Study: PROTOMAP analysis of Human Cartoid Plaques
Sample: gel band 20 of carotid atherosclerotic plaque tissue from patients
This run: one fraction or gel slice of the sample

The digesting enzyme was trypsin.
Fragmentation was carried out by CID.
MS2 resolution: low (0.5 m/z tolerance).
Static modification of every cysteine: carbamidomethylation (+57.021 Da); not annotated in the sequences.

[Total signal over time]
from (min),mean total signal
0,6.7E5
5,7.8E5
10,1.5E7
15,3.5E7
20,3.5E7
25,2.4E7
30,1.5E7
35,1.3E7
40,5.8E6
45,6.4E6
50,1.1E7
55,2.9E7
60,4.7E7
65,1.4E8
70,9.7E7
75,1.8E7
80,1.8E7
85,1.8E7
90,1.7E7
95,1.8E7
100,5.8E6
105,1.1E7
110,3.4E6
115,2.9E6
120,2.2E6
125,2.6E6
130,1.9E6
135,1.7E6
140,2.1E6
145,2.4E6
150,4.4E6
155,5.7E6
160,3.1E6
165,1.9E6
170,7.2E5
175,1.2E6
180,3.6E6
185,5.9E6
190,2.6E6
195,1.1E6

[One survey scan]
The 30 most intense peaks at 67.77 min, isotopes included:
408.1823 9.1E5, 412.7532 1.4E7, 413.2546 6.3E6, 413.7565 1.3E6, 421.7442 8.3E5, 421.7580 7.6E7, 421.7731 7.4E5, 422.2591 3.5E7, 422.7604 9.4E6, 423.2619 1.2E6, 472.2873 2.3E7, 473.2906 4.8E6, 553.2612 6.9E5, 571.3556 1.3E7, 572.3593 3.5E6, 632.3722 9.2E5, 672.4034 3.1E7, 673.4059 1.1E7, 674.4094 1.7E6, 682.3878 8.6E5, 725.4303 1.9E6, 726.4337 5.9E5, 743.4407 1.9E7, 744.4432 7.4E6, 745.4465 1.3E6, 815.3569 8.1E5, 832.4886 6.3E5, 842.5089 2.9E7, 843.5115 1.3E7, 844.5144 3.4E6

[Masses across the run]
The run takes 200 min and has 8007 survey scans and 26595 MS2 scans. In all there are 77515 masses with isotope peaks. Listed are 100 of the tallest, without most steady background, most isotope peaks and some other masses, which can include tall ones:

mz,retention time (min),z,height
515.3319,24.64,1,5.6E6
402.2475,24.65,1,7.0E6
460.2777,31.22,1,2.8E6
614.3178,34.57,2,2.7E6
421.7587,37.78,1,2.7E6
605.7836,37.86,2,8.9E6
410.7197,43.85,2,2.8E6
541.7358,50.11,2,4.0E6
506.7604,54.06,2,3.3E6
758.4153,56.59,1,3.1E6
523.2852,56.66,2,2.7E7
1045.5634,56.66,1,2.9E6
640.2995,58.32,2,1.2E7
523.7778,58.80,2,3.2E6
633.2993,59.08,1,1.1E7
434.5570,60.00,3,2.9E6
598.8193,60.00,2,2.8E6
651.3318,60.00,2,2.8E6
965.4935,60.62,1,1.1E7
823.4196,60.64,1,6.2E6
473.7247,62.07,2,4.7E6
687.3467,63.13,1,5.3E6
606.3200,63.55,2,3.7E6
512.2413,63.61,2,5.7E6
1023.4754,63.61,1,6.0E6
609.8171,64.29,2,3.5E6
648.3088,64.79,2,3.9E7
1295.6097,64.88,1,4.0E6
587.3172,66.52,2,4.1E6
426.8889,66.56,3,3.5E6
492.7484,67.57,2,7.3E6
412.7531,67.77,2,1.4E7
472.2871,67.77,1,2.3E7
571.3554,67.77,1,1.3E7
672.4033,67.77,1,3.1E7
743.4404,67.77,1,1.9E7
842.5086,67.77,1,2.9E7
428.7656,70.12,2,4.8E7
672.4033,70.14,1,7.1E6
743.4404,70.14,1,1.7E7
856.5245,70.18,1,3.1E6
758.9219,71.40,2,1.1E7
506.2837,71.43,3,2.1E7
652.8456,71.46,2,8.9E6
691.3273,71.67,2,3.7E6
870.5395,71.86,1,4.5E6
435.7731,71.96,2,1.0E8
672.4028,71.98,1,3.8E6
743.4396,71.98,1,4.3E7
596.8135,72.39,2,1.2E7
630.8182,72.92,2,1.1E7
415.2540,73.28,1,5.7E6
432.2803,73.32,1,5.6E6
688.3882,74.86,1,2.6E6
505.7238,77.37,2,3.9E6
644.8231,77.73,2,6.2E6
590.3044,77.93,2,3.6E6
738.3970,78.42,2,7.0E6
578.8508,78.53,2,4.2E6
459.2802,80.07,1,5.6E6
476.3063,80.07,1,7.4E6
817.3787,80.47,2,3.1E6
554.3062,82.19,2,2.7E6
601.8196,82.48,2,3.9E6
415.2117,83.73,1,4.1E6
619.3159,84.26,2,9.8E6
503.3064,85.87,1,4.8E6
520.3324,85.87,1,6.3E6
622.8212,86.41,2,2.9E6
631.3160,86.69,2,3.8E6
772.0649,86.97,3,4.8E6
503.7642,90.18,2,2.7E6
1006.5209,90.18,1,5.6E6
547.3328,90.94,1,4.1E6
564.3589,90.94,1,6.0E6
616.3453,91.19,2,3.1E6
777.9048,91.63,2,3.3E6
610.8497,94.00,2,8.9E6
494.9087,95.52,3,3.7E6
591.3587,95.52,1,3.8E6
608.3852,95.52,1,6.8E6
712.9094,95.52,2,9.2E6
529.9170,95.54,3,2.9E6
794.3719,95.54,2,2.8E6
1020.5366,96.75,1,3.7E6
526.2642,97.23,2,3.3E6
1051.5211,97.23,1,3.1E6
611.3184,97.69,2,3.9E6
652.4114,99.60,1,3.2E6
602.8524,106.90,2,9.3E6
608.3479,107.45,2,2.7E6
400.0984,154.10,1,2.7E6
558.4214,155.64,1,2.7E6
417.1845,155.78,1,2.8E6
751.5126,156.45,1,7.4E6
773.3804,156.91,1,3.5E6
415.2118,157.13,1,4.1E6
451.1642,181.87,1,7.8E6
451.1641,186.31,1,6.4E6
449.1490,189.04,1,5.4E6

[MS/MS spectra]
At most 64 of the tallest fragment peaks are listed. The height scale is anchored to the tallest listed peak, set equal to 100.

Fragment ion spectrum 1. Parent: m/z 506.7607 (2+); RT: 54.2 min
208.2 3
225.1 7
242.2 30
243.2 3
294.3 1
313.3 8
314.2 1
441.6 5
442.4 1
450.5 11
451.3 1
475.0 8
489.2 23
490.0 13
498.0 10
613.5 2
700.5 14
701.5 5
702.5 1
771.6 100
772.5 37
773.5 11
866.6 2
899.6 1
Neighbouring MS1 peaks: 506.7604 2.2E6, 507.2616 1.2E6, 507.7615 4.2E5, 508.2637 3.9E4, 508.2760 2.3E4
Peptide call: IQASTM[+15.9949]AFK (0.99)
Explained peaks: 771.6: y7 | 772.5: y7 isotope | 242.2: b2 | 700.5: y6 | 450.5: y8²⁺ | 498.0: precursor-H2O²⁺ | 313.3: b3 | 225.1: b2-NH3 | 866.6: b8 | 613.5: y5 | 899.6: y8 | 294.3: y2

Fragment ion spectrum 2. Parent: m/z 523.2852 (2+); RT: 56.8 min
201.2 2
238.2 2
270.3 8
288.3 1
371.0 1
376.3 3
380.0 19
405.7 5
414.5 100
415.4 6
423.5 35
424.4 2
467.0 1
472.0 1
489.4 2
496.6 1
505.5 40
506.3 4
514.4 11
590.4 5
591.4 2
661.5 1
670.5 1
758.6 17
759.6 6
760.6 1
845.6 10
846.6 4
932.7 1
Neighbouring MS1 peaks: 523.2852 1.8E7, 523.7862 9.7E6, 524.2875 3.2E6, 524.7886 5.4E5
Peptide call: LSSPATLNSR (0.99)
Explained peaks: 414.5: y8-H2O²⁺ | 423.5: y8²⁺ | 380.0: y7²⁺ | 758.6: y7 | 514.4: precursor-H2O²⁺ | 845.6: y8 | 270.3: b3-H2O | 759.6: y7 isotope | 590.4: y5 | 846.6: y8 isotope | 376.3: y3 | 489.4: y4 | 591.4: y5 isotope | 288.3: b3 | 670.5: b7

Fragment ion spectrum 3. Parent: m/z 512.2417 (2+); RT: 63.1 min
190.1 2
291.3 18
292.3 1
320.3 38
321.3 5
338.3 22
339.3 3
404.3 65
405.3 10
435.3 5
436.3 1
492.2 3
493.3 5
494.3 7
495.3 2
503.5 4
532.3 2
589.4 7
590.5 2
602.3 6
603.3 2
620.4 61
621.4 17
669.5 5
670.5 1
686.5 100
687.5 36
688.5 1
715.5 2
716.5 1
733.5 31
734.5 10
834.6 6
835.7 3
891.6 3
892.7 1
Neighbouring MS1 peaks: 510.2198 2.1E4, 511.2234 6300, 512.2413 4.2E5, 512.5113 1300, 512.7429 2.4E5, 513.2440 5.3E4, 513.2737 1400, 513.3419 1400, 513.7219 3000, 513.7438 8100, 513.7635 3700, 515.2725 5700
Peptide call: [+42.0106]-M[+15.9949]EGRGPYR (0.70); else something else (0.30)
Explained peaks: 686.5: b6 | 320.3: y2-H2O | 687.5: b6 isotope | 338.3: y2 | 291.3: a2 | 589.4: b5 | 834.6: y7 | 435.3: y3 | 669.5: b6-NH3 | 503.5: precursor-H2O²⁺ | 835.7: y7 isotope | 492.2: y4 | 190.1: b1 | 532.3: b4 | 590.5: b5 isotope | 436.3: y3 isotope | 670.5: b6-NH3 isotope

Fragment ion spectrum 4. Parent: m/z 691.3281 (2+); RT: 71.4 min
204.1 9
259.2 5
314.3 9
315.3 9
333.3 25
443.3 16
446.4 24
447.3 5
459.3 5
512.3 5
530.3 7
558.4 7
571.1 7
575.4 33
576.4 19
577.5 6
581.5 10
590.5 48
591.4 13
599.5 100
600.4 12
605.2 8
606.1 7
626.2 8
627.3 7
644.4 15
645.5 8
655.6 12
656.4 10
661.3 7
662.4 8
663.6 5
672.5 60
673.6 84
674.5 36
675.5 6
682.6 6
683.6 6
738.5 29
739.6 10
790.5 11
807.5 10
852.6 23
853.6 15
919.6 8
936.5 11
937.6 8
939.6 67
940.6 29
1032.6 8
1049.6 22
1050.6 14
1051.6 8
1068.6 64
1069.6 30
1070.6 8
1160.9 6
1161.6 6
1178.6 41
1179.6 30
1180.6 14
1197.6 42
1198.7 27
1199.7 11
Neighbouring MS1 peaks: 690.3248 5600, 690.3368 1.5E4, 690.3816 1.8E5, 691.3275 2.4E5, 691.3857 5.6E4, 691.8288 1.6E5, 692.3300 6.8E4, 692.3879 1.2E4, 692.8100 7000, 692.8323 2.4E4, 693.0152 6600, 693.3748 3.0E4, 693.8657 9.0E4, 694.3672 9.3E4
Peptide call: ALEESNYELEGK (0.99)
Explained peaks: 599.5: y10²⁺ | 939.6: y8 | 1068.6: y9 | 590.5: y10-H2O²⁺ | 1197.6: y10 | 1178.6: b10 | 575.4: y5 | 1069.6: y9 isotope | 940.6: y8 isotope | 738.5: y6 | 1198.7: y10 isotope | 333.3: y3 | 446.4: y4 | 852.6: y7 | 1049.6: b9 | 443.3: b4 | 853.6: y7 isotope | 644.4: b6 | 790.5: b7-NH3 | 936.5: b8 | 807.5: b7 | 739.6: y6 isotope | 314.3: b3 | 204.1: y2 | 1032.6: b9-NH3 | 645.5: b6 isotope | 937.6: b8 isotope | 919.6: b8-NH3 | 558.4: y5-NH3 | 530.3: b5 | 682.6: precursor-H2O²⁺ | 1161.6: b10-NH3 | 447.3: y4 isotope | 512.3: b5-H2O

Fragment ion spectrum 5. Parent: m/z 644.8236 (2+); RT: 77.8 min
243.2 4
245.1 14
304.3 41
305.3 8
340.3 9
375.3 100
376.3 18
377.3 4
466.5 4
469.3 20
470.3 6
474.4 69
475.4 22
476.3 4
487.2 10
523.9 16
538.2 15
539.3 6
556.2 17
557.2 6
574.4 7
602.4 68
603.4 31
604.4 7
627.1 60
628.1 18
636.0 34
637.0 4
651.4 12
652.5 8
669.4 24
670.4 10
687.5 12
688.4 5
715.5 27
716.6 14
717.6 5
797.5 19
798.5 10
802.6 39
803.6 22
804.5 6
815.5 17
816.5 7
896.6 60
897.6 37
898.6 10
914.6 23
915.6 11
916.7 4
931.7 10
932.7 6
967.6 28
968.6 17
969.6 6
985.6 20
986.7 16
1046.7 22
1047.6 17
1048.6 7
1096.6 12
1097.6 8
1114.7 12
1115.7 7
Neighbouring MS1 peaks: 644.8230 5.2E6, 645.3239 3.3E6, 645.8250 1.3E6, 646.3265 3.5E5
Peptide call: ELDESLQVAER (0.99)
Explained peaks: 375.3: y3 | 474.4: y4 | 602.4: y5 | 896.6: b8-H2O | 304.3: y2 | 802.6: y7 | 897.6: b8-H2O isotope | 636.0: precursor-H2O²⁺ | 603.4: y5 isotope | 967.6: b9-H2O | 715.5: y6 | 669.4: b6-H2O | 914.6: b8 | 803.6: y7 isotope | 1046.7: y9 | 475.4: y4 isotope | 985.6: b9 | 469.3: b4-H2O | 797.5: b7-H2O | 376.3: y3 isotope | 1047.6: y9 isotope | 556.2: b5-H2O | 815.5: b7 | 523.9: y9²⁺ | 716.6: y6 isotope | 1114.7: b10 | 687.5: b6 | 1096.6: b10-H2O | 915.6: b8 isotope | 798.5: b7-H2O isotope | 670.4: b6-H2O isotope | 487.2: b4 | 931.7: y8 | 340.3: b3-H2O | 574.4: b5 | 816.5: b7 isotope | 1115.7: b10 isotope | 932.7: y8 isotope | 557.2: b5-H2O isotope | 688.4: b6 isotope | 466.5: y8²⁺ | 243.2: b2

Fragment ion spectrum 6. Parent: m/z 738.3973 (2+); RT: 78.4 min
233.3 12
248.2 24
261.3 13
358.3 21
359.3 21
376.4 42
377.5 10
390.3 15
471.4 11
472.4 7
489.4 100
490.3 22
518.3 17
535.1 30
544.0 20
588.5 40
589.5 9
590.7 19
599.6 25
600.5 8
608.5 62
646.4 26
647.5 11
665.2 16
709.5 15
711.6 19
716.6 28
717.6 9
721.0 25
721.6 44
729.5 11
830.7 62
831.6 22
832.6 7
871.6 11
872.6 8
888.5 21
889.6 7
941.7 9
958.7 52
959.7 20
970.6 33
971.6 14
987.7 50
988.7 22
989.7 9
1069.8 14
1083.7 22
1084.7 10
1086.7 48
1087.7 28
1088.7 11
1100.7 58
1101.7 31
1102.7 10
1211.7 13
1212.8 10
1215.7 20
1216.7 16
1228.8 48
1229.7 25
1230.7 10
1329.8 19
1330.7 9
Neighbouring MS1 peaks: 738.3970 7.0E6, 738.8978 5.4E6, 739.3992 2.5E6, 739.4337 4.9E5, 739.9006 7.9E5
Peptide call: FLEQQNQVLQTK (0.99)
Explained peaks: 489.4: y4 | 830.7: y7 | 608.5: y10²⁺ | 1100.7: b9 | 958.7: y8 | 987.7: b8 | 1228.8: b10 | 1086.7: y9 | 376.4: y3 | 588.5: y5 | 970.6: b8-NH3 | 1101.7: b9 isotope | 716.6: y6 | 1087.7: y9 isotope | 646.4: b5 | 1229.7: b10 isotope | 248.2: y2 | 831.6: y7 isotope | 1083.7: b9-NH3 | 988.7: b8 isotope | 888.5: b7 | 358.3: y3-H2O | 959.7: y8 isotope | 1215.7: y10 | 544.0: y9²⁺ | 1329.8: b11 | 518.3: b4 | 665.2: y11²⁺ | 1216.7: y10 isotope | 390.3: b3 | 971.6: b8-NH3 isotope | 261.3: b2 | 1211.7: b10-NH3 | 233.3: a2 | 729.5: precursor-H2O²⁺ | 647.5: b5 isotope | 1084.7: b9-NH3 isotope | 377.5: y3 isotope | 1212.8: b10-NH3 isotope | 1330.7: b11 isotope | 717.6: y6 isotope | 589.5: y5 isotope | 941.7: y8-NH3 | 889.6: b7 isotope

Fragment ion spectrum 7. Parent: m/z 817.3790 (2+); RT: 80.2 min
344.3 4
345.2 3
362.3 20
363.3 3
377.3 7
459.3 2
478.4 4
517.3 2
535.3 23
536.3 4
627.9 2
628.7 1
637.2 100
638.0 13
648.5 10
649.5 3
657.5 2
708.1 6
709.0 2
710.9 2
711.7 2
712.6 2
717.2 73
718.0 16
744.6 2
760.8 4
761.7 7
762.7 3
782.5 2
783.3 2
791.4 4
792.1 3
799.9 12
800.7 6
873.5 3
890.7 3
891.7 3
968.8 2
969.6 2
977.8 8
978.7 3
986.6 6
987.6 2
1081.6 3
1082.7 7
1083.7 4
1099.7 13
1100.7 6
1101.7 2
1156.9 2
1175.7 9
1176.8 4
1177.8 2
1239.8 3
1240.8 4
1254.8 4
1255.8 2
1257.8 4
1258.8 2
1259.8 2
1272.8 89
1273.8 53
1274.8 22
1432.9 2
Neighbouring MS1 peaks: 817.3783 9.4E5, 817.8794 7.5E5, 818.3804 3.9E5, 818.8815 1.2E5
Peptide call: NSCPPTSELLGTSDR (0.99)
Explained peaks: 637.2: y12²⁺ | 1272.8: y12 | 717.2: y13²⁺ | 1273.8: y12 isotope | 535.3: y5 | 362.3: b3 | 1099.7: b10 | 648.5: y6 | 1175.7: y11 | 977.8: y9 | 377.3: y3 | 1082.7: b10-NH3 | 761.7: y7 | 1100.7: b10 isotope | 986.6: b9 | 1254.8: y12-H2O | 478.4: y4 | 1257.8: b12 | 536.3: y5 isotope | 344.3: b3-H2O | 1176.8: y11 isotope | 1240.8: b12-NH3 | 1083.7: b10-NH3 isotope | 1081.6: b10-H2O | 363.3: b3 isotope | 873.5: b8 | 649.5: y6 isotope | 762.7: y7 isotope | 1239.8: b12-H2O | 890.7: y8 | 978.7: y9 isotope | 657.5: b6 | 1258.8: b12 isotope | 987.6: b9 isotope | 969.6: b9-NH3 | 459.3: b4

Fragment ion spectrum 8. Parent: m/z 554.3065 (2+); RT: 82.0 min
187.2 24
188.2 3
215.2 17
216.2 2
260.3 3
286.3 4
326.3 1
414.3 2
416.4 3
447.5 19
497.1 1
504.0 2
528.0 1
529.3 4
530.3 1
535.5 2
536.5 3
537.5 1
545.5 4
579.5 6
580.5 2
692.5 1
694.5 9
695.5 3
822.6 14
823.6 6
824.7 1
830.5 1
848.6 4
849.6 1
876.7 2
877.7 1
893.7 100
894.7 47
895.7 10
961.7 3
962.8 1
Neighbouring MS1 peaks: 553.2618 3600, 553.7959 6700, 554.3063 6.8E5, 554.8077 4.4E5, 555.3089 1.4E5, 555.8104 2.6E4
Peptide call: TIAQDYGVLK (0.99)
Explained peaks: 893.7: y8 | 894.7: y8 isotope | 187.2: a2 | 447.5: y8²⁺ | 215.2: b2 | 822.6: y7 | 694.5: y6 | 823.6: y7 isotope | 579.5: y5 | 529.3: b5 | 848.6: b8 | 286.3: b3 | 545.5: precursor-H2O²⁺ | 695.5: y6 isotope | 260.3: y2 | 416.4: y4 | 961.7: b9 | 580.5: y5 isotope | 414.3: b4 | 849.6: b8 isotope | 530.3: b5 isotope | 962.8: b9 isotope

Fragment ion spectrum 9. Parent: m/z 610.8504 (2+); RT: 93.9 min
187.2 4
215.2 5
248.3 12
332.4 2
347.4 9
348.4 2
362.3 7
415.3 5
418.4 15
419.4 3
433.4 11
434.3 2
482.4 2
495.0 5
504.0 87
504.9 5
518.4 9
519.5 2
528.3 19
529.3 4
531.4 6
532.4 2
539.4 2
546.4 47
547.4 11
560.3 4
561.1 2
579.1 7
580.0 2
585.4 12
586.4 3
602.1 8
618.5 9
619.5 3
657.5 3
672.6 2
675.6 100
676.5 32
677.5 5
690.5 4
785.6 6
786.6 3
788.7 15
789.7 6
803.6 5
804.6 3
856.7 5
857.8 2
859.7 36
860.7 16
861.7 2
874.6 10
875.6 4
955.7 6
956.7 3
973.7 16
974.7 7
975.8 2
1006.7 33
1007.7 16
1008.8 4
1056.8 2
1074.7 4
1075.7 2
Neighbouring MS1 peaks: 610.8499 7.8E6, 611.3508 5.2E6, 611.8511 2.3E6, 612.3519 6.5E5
Peptide call: TLM[+15.9949]ALGSLAVTK (0.99)
Explained peaks: 675.6: y7 | 504.0: y10²⁺ | 546.4: b5 | 859.7: y9 | 1006.7: y10 | 676.5: y7 isotope | 528.3: b5-H2O | 973.7: b10 | 1007.7: y10 isotope | 860.7: y9 isotope | 788.7: y8 | 418.4: y4 | 585.4: b6-H2O | 248.3: y2 | 547.4: b5 isotope | 433.4: b4 | 874.6: b9 | 618.5: y6 | 347.4: y3 | 518.4: a5 | 602.1: precursor-H2O²⁺ | 974.7: b10 isotope | 362.3: b3 | 955.7: b10-H2O | 531.4: y5 | 785.6: b8-H2O | 789.7: y8 isotope | 803.6: b8 | 415.3: b4-H2O | 856.7: b9-H2O | 215.2: b2 | 187.2: a2 | 1074.7: b11 | 529.3: b5-H2O isotope | 690.5: b7 | 875.6: b9 isotope | 657.5: y7-H2O | 619.5: y6 isotope | 804.6: b8 isotope | 786.6: b8-H2O isotope | 956.7: b10-H2O isotope | 586.4: b6-H2O isotope | 419.4: y4 isotope | 1075.7: b11 isotope | 532.4: y5 isotope | 857.8: b9-H2O isotope | 434.3: b4 isotope

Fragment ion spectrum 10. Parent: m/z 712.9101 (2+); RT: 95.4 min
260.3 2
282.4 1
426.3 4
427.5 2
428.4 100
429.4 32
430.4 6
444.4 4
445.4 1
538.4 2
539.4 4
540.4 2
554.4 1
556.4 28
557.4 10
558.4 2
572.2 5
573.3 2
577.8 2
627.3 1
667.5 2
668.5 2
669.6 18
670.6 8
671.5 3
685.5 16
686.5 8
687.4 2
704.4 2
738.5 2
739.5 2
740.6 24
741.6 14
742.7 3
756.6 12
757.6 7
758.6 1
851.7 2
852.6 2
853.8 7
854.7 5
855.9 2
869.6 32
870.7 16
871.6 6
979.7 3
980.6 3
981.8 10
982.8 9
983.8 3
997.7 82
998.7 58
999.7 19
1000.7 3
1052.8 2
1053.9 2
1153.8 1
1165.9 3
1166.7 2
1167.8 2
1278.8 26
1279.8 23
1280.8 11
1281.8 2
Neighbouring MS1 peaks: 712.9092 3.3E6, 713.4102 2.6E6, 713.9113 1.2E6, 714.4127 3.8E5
Peptide call: GDVTAQIALQPALK (0.99)
Explained peaks: 428.4: y4 | 997.7: b10 | 998.7: b10 isotope | 869.6: b9 | 429.4: y4 isotope | 556.4: y5 | 1278.8: b13 | 740.6: y7 | 1279.8: b13 isotope | 669.6: y6 | 870.7: b9 isotope | 685.5: b7 | 741.6: y7 isotope | 756.6: b8 | 557.4: y5 isotope | 981.8: y9 | 686.5: b7 isotope | 670.6: y6 isotope | 853.8: y8 | 757.6: b8 isotope | 854.7: y8 isotope | 444.4: b5 | 426.3: b5-H2O | 539.4: y5-NH3 | 980.6: b10-NH3 | 1165.9: b12 | 979.7: b10-H2O | 739.5: b8-NH3 | 1166.7: b12 isotope | 668.5: b7-NH3 | 667.5: b7-H2O | 260.3: y2 | 738.5: b8-H2O | 540.4: y5-NH3 isotope | 427.5: b5-H2O isotope | 445.4: b5 isotope | 554.4: b6-H2O

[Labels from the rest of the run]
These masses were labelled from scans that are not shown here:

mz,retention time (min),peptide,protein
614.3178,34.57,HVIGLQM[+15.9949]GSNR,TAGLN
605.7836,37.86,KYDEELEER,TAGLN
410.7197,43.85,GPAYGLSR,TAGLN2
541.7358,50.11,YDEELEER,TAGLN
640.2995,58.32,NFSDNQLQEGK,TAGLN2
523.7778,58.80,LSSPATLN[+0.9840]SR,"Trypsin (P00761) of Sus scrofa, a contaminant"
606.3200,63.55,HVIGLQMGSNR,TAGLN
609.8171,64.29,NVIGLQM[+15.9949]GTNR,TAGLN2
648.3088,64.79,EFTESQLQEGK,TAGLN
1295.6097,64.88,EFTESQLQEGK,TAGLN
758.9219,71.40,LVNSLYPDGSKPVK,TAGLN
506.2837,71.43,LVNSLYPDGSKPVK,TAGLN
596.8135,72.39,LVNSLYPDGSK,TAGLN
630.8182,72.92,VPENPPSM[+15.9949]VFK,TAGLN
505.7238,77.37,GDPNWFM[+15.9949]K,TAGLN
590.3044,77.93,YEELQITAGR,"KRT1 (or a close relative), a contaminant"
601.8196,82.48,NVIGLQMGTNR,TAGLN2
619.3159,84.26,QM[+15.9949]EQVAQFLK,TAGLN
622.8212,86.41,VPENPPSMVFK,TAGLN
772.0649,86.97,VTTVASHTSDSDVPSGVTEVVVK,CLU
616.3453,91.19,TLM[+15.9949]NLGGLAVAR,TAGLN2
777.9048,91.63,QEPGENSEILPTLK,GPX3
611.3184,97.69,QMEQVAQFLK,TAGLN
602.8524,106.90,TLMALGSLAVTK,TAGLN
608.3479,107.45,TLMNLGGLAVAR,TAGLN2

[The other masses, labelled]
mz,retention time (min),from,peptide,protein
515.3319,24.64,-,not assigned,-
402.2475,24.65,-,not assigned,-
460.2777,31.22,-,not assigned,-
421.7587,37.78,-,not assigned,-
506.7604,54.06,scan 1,IQASTM[+15.9949]AFK,TAGLN2
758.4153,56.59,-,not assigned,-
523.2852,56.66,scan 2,LSSPATLNSR,"Trypsin (P00761) of Sus scrofa, a contaminant"
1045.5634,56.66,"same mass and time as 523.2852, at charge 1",LSSPATLNSR,"Trypsin (P00761) of Sus scrofa, a contaminant"
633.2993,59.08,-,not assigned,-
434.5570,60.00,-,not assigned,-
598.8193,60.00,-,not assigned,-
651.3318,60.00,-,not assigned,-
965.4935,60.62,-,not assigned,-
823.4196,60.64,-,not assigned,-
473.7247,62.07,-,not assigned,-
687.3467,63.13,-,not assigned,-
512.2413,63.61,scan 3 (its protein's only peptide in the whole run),[+42.0106]-M[+15.9949]EGRGPYR (uncertain),"TNIP1, if the peptide is right (rests on one peptide)"
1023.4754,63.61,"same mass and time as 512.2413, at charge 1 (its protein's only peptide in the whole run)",[+42.0106]-M[+15.9949]EGRGPYR (uncertain),"TNIP1, if the peptide is right (rests on one peptide)"
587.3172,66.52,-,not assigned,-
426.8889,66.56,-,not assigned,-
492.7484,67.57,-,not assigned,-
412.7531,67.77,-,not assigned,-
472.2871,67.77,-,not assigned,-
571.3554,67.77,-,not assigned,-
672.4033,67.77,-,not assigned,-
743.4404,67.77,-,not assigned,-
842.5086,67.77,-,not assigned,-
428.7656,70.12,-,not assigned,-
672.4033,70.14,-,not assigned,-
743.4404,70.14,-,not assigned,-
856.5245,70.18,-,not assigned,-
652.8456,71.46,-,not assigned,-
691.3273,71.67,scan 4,ALEESNYELEGK,"KRT10 (or a close relative), a contaminant"
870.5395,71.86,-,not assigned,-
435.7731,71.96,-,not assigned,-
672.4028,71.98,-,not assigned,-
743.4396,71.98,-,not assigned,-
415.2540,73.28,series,"probably an ethoxylated polymer, in a series with steps of C2H4O",-
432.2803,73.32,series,"probably an ethoxylated polymer, in a series with steps of C2H4O",-
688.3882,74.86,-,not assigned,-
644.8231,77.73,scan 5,ELDESLQVAER,CLU
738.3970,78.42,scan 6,FLEQQNQVLQTK,"KRT1 (or a close relative), a contaminant"
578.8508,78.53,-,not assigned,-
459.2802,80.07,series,"probably an ethoxylated polymer, in a series with steps of C2H4O",-
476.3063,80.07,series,"probably an ethoxylated polymer, in a series with steps of C2H4O",-
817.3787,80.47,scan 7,NSCPPTSELLGTSDR,GPX3
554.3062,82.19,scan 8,TIAQDYGVLK,PRDX1
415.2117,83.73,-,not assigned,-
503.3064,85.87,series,"probably an ethoxylated polymer, in a series with steps of C2H4O",-
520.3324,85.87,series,"probably an ethoxylated polymer, in a series with steps of C2H4O",-
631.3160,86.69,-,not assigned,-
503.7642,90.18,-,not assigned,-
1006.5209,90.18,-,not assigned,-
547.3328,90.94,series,"probably an ethoxylated polymer, in a series with steps of C2H4O",-
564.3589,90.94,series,"probably an ethoxylated polymer, in a series with steps of C2H4O",-
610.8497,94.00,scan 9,TLM[+15.9949]ALGSLAVTK,TAGLN
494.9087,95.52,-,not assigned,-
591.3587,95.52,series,"probably an ethoxylated polymer, in a series with steps of C2H4O",-
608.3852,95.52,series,"probably an ethoxylated polymer, in a series with steps of C2H4O",-
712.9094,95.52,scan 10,GDVTAQIALQPALK,SOD2
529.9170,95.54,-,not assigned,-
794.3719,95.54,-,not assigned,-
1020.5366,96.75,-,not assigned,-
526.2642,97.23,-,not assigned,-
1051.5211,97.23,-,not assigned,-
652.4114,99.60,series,"probably an ethoxylated polymer, in a series with steps of C2H4O",-
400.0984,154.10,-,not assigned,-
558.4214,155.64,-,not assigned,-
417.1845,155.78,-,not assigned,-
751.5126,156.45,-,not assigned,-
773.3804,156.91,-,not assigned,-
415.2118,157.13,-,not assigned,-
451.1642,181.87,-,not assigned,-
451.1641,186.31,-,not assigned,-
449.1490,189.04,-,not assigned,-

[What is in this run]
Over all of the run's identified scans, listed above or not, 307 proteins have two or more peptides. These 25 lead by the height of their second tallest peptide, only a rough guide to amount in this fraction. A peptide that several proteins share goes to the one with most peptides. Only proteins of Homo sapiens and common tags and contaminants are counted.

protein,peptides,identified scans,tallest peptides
"Transgelin (TAGLN, Q01995)",30,427,3.9E7 2.8E7 2.1E7
"Trypsin (P00761, Sus scrofa), a common contaminant",20,120,7.9E7 2.7E7 5.7E5
"Clusterin (CLU, P10909)",21,76,6.2E6 4.8E6 1.4E6
"Transgelin-2 (TAGLN2, P37802)",23,212,1.2E7 3.9E6 3.5E6
"Keratin, type II cytoskeletal 1 (KRT1, P04264), a common contaminant",56,347,7.0E6 3.6E6 3.4E6
"Glutathione peroxidase 3 (GPX3, P22352)",8,52,3.3E6 3.1E6 7.4E5
"Peroxiredoxin-1 (PRDX1, Q06830)",13,74,3.7E6 2.7E6 2.0E6
"Superoxide dismutase [Mn], mitochondrial (SOD2, P04179)",16,79,9.2E6 2.1E6 1.5E6
"Complement C1q subcomponent subunit C (C1QC, P02747)",7,24,2.0E6 1.9E6 1.0E6
"Keratin, type I cytoskeletal 9 (KRT9, P35527), a common contaminant",37,165,1.6E6 1.6E6 1.2E6
"Keratin, type I cytoskeletal 10 (KRT10, P13645), a common contaminant",38,161,3.7E6 1.6E6 1.4E6
"Lumican (LUM, P51884)",9,22,1.5E6 1.0E6 4.3E5
Immunoglobulin gamma-1 heavy chain (P0DOX5),4,15,1.2E6 1.0E6 2.1E5
"Apolipoprotein A-I (APOA1, P02647)",23,86,1.0E6 9.1E5 8.3E5
"Peroxiredoxin-2 (PRDX2, P32119)",8,58,1.1E6 9.1E5 5.0E5
"Keratin, type II cytoskeletal 2 epidermal (KRT2, P35908), a common contaminant",34,109,8.1E5 7.9E5 6.9E5
Immunoglobulin kappa light chain (P0DOX7) (or a close relative),8,45,1.1E6 7.9E5 7.8E5
"Fibrinogen alpha chain (FGA, P02671)",20,80,1.6E6 7.8E5 4.7E5
"Collagen alpha-1(XVIII) chain (COL18A1, P39060)",6,14,8.0E5 7.8E5 2.5E5
"Ubiquitin-ribosomal protein eL40 fusion protein (UBA52, P62987) (or a close relative)",4,17,1.1E6 7.7E5 2.0E5
"Albumin (ALB, P02768)",25,120,1.1E6 7.4E5 5.3E5
"Tetranectin (CLEC3B, P05452)",7,54,2.0E6 7.3E5 7.2E5
"Myosin light polypeptide 6 (MYL6, P60660)",8,24,2.2E6 6.6E5 2.3E5
"Latent-transforming growth factor beta-binding protein 1 (LTBP1, Q14766)",6,49,5.9E5 5.2E5 1.6E5
"Serum amyloid P-component (APCS, P02743)",6,21,5.9E5 5.2E5 4.1E5